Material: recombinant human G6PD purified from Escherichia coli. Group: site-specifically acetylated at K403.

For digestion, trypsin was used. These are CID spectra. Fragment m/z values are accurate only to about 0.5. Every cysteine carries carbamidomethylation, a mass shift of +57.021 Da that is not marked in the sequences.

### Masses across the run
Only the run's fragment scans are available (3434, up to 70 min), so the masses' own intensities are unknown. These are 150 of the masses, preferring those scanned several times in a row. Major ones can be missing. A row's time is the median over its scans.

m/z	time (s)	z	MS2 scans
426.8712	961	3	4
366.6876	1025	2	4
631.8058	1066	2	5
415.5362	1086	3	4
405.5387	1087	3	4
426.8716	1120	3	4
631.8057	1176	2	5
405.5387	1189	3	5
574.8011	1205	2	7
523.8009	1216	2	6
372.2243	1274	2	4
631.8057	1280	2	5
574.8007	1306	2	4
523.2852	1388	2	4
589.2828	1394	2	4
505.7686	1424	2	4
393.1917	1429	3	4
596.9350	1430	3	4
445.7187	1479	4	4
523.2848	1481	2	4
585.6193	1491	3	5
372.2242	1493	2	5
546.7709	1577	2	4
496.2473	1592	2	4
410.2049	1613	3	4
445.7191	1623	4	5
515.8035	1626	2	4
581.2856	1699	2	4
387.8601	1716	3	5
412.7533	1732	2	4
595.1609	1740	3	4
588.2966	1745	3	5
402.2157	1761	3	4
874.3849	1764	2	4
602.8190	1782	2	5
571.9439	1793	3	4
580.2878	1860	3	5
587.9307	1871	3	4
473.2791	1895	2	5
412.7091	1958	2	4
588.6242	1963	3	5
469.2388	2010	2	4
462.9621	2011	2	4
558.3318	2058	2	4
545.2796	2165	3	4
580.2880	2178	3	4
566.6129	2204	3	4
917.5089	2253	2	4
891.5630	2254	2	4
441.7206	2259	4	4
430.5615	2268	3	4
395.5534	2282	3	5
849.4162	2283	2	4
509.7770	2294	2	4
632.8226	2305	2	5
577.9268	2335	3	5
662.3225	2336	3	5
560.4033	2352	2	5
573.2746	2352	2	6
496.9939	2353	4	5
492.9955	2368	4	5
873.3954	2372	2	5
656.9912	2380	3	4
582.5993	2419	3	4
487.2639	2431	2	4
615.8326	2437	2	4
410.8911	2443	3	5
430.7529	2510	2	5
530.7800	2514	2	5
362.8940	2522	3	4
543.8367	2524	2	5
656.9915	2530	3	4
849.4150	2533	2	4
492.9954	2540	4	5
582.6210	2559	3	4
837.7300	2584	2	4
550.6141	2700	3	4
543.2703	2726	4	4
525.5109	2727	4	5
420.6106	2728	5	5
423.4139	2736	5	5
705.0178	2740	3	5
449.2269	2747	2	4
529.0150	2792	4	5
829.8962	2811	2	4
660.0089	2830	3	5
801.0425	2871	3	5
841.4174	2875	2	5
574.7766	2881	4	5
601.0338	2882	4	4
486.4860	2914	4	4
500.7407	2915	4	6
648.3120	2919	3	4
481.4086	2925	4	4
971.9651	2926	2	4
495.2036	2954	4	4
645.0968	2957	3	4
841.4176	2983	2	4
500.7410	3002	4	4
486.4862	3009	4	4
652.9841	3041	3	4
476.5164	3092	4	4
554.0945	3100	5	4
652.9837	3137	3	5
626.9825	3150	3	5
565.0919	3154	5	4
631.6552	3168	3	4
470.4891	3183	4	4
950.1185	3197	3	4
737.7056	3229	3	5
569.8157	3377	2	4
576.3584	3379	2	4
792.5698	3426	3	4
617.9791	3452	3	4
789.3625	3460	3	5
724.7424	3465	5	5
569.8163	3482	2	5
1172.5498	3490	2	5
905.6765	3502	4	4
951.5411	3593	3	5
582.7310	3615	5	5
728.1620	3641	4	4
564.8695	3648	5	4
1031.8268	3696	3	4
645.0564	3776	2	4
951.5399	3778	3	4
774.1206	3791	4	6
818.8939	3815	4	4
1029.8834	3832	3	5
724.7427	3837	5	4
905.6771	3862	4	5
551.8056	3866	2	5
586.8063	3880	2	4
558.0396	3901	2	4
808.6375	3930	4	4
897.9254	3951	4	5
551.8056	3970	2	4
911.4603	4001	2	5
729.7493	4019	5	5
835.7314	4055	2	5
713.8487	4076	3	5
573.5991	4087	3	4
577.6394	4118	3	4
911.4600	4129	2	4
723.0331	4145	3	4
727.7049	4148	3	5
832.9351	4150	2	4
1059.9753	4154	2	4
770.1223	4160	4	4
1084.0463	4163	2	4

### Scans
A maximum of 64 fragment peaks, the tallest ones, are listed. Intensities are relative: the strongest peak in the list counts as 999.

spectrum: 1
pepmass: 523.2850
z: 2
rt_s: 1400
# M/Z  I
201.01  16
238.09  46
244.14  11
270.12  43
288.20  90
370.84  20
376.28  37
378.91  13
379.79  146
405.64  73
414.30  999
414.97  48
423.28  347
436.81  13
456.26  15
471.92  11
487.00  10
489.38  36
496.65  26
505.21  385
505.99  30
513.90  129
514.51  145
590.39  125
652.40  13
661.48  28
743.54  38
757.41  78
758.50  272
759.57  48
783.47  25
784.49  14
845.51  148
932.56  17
Proposed peptides: {"LSSPATLNSR": "high"}
From: Trypsin (P00761, Sus scrofa), a common contaminant
Fragment ions: b3-H2O = 270.12; b3 = 288.20; y7-H2O 2+ = 370.84; y3 = 376.28; y7 2+ = 379.79; y8-H2O 2+ = 414.30; y8 2+ = 423.28; y4 = 489.38; parent-H2O 2+ = 514.51; y5 = 590.39; b7-H2O = 652.40; y6 = 661.48; y7 = 758.50; y7 13C = 759.57; y8 = 845.51

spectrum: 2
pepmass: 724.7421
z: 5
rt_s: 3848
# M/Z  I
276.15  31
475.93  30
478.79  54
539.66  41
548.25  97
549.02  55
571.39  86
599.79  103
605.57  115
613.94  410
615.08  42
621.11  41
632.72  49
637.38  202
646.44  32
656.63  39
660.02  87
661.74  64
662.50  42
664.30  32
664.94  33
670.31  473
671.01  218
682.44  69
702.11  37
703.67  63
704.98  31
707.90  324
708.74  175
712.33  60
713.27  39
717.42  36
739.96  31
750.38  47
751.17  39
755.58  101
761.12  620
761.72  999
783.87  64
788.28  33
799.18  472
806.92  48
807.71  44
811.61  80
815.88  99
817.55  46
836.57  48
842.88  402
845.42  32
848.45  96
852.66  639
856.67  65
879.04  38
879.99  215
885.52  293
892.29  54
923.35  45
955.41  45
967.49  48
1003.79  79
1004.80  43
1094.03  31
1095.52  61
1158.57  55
Proposed peptides: {"DVM[+15.9949]QNHLLQMLCLVAM[+15.9949]EKPASTNSDDVRDEK": "fairly high"}
From: Glucose-6-phosphate 1-dehydrogenase (G6PD, P11413)
Fragment ions: y2 = 276.15; b9 2+ = 548.25; b10 2+ = 613.94; y17 3+ = 637.38; y5 = 646.44; b11 2+ or y18 3+ = 670.31; y19 3+ = 707.90; y20 3+ or y6 = 761.12; y21 3+ = 799.18; b22 3+ = 848.45; y23 3+ = 885.52; b8 = 967.49; b18 2+ = 1094.03; b9 = 1095.52

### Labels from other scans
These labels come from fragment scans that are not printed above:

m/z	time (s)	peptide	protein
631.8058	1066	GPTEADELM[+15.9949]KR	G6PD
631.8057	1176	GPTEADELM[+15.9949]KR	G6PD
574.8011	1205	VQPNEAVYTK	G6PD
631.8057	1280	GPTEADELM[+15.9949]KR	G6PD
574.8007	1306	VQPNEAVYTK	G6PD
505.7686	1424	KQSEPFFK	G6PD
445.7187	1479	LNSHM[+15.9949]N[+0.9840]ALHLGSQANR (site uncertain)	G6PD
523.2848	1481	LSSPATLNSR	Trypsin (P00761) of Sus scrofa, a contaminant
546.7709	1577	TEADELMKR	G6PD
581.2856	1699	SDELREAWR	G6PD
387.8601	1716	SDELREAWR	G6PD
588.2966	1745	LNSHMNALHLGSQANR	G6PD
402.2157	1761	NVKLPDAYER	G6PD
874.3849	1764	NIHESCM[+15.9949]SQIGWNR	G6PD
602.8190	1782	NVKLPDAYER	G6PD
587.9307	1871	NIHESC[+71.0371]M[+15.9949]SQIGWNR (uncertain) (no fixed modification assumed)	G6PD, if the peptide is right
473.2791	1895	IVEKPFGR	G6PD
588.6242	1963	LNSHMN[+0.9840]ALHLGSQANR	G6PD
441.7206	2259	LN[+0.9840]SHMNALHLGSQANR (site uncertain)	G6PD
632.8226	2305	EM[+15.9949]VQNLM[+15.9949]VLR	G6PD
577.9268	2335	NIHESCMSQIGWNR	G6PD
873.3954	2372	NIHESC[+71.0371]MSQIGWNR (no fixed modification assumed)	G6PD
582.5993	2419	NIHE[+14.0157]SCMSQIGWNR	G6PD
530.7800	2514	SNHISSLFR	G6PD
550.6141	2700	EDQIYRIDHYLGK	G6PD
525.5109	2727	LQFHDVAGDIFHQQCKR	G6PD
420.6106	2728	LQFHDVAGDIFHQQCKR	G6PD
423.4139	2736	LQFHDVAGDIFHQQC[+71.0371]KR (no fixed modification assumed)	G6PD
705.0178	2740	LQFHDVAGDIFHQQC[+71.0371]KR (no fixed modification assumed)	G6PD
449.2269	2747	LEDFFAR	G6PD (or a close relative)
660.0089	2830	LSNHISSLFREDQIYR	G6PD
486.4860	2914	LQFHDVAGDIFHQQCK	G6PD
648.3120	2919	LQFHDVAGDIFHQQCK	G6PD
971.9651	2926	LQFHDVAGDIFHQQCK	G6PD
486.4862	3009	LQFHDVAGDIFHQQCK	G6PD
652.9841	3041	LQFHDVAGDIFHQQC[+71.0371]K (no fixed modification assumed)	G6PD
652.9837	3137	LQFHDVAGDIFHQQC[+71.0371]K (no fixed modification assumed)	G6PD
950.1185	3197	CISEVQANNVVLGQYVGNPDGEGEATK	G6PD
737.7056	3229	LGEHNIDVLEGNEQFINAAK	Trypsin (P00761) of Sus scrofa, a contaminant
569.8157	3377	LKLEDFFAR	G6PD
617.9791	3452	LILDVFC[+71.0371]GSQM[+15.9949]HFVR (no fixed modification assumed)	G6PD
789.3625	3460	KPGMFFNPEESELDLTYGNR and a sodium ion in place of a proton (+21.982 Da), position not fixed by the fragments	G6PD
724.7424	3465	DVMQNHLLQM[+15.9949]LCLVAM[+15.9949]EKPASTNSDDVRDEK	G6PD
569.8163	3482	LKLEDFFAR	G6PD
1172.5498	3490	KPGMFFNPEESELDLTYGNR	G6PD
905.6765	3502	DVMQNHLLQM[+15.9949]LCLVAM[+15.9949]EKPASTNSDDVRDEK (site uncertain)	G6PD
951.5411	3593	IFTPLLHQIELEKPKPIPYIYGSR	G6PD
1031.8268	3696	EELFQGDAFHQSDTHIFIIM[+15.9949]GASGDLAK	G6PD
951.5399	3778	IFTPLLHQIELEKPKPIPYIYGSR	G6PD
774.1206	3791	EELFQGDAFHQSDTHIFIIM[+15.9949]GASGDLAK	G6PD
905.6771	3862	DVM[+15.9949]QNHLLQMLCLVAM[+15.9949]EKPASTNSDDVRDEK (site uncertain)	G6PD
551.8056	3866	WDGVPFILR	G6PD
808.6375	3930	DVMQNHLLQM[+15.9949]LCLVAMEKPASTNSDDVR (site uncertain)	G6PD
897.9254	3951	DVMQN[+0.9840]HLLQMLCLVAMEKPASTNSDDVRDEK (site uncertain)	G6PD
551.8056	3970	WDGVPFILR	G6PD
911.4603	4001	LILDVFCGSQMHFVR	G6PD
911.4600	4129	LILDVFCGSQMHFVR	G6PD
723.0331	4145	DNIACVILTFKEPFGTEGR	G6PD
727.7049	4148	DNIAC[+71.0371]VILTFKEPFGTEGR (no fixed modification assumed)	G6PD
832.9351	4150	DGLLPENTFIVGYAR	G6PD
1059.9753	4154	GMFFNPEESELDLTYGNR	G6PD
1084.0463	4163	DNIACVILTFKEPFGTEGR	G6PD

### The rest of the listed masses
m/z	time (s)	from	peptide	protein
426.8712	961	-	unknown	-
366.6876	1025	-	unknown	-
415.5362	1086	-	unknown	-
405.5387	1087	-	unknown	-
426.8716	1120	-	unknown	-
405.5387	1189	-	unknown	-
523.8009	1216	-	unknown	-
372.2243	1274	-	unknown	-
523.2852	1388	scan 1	LSSPATLNSR	Trypsin (P00761) of Sus scrofa, a contaminant
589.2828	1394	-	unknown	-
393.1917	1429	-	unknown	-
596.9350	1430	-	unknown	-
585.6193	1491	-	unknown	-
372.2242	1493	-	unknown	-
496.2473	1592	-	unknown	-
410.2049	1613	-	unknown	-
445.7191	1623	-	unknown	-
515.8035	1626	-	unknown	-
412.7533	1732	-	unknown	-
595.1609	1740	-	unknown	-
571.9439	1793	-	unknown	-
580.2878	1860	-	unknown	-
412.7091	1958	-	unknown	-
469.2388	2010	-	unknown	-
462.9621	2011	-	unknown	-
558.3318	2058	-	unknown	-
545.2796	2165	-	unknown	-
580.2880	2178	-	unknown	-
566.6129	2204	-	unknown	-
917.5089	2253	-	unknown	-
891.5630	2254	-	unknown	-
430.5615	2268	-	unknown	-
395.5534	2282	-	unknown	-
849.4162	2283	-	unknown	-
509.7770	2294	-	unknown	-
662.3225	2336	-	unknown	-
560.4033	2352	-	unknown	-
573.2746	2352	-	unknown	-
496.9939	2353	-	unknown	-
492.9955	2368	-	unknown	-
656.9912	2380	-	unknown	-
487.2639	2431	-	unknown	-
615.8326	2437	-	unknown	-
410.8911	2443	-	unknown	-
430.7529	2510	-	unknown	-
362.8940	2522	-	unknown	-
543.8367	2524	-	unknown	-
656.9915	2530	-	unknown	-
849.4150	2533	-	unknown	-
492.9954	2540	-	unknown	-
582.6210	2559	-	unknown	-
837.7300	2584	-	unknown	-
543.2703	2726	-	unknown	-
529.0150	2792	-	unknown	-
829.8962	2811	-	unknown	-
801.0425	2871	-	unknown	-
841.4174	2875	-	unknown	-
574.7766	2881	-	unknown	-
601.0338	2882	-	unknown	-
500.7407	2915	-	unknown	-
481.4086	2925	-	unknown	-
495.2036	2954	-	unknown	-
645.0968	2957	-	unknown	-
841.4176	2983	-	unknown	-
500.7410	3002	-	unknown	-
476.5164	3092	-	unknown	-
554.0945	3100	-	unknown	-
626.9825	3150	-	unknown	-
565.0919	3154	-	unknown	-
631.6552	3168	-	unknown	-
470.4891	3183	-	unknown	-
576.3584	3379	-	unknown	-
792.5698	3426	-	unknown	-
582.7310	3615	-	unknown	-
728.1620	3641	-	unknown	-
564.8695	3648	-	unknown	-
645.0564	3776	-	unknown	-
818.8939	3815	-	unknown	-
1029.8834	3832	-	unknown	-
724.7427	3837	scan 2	DVM[+15.9949]QNHLLQMLCLVAM[+15.9949]EKPASTNSDDVRDEK	G6PD
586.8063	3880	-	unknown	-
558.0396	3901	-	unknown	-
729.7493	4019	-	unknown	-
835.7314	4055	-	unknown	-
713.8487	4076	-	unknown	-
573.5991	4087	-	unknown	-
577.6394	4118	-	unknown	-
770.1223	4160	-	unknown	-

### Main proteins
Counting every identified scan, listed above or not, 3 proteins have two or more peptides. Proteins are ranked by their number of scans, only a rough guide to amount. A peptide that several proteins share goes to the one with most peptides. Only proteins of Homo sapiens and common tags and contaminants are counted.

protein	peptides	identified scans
Glucose-6-phosphate 1-dehydrogenase (G6PD, P11413)	84	1296
Pyruvate kinase PKM (PKM, P14618)	9	92
Trypsin (P00761, Sus scrofa), a common contaminant	4	27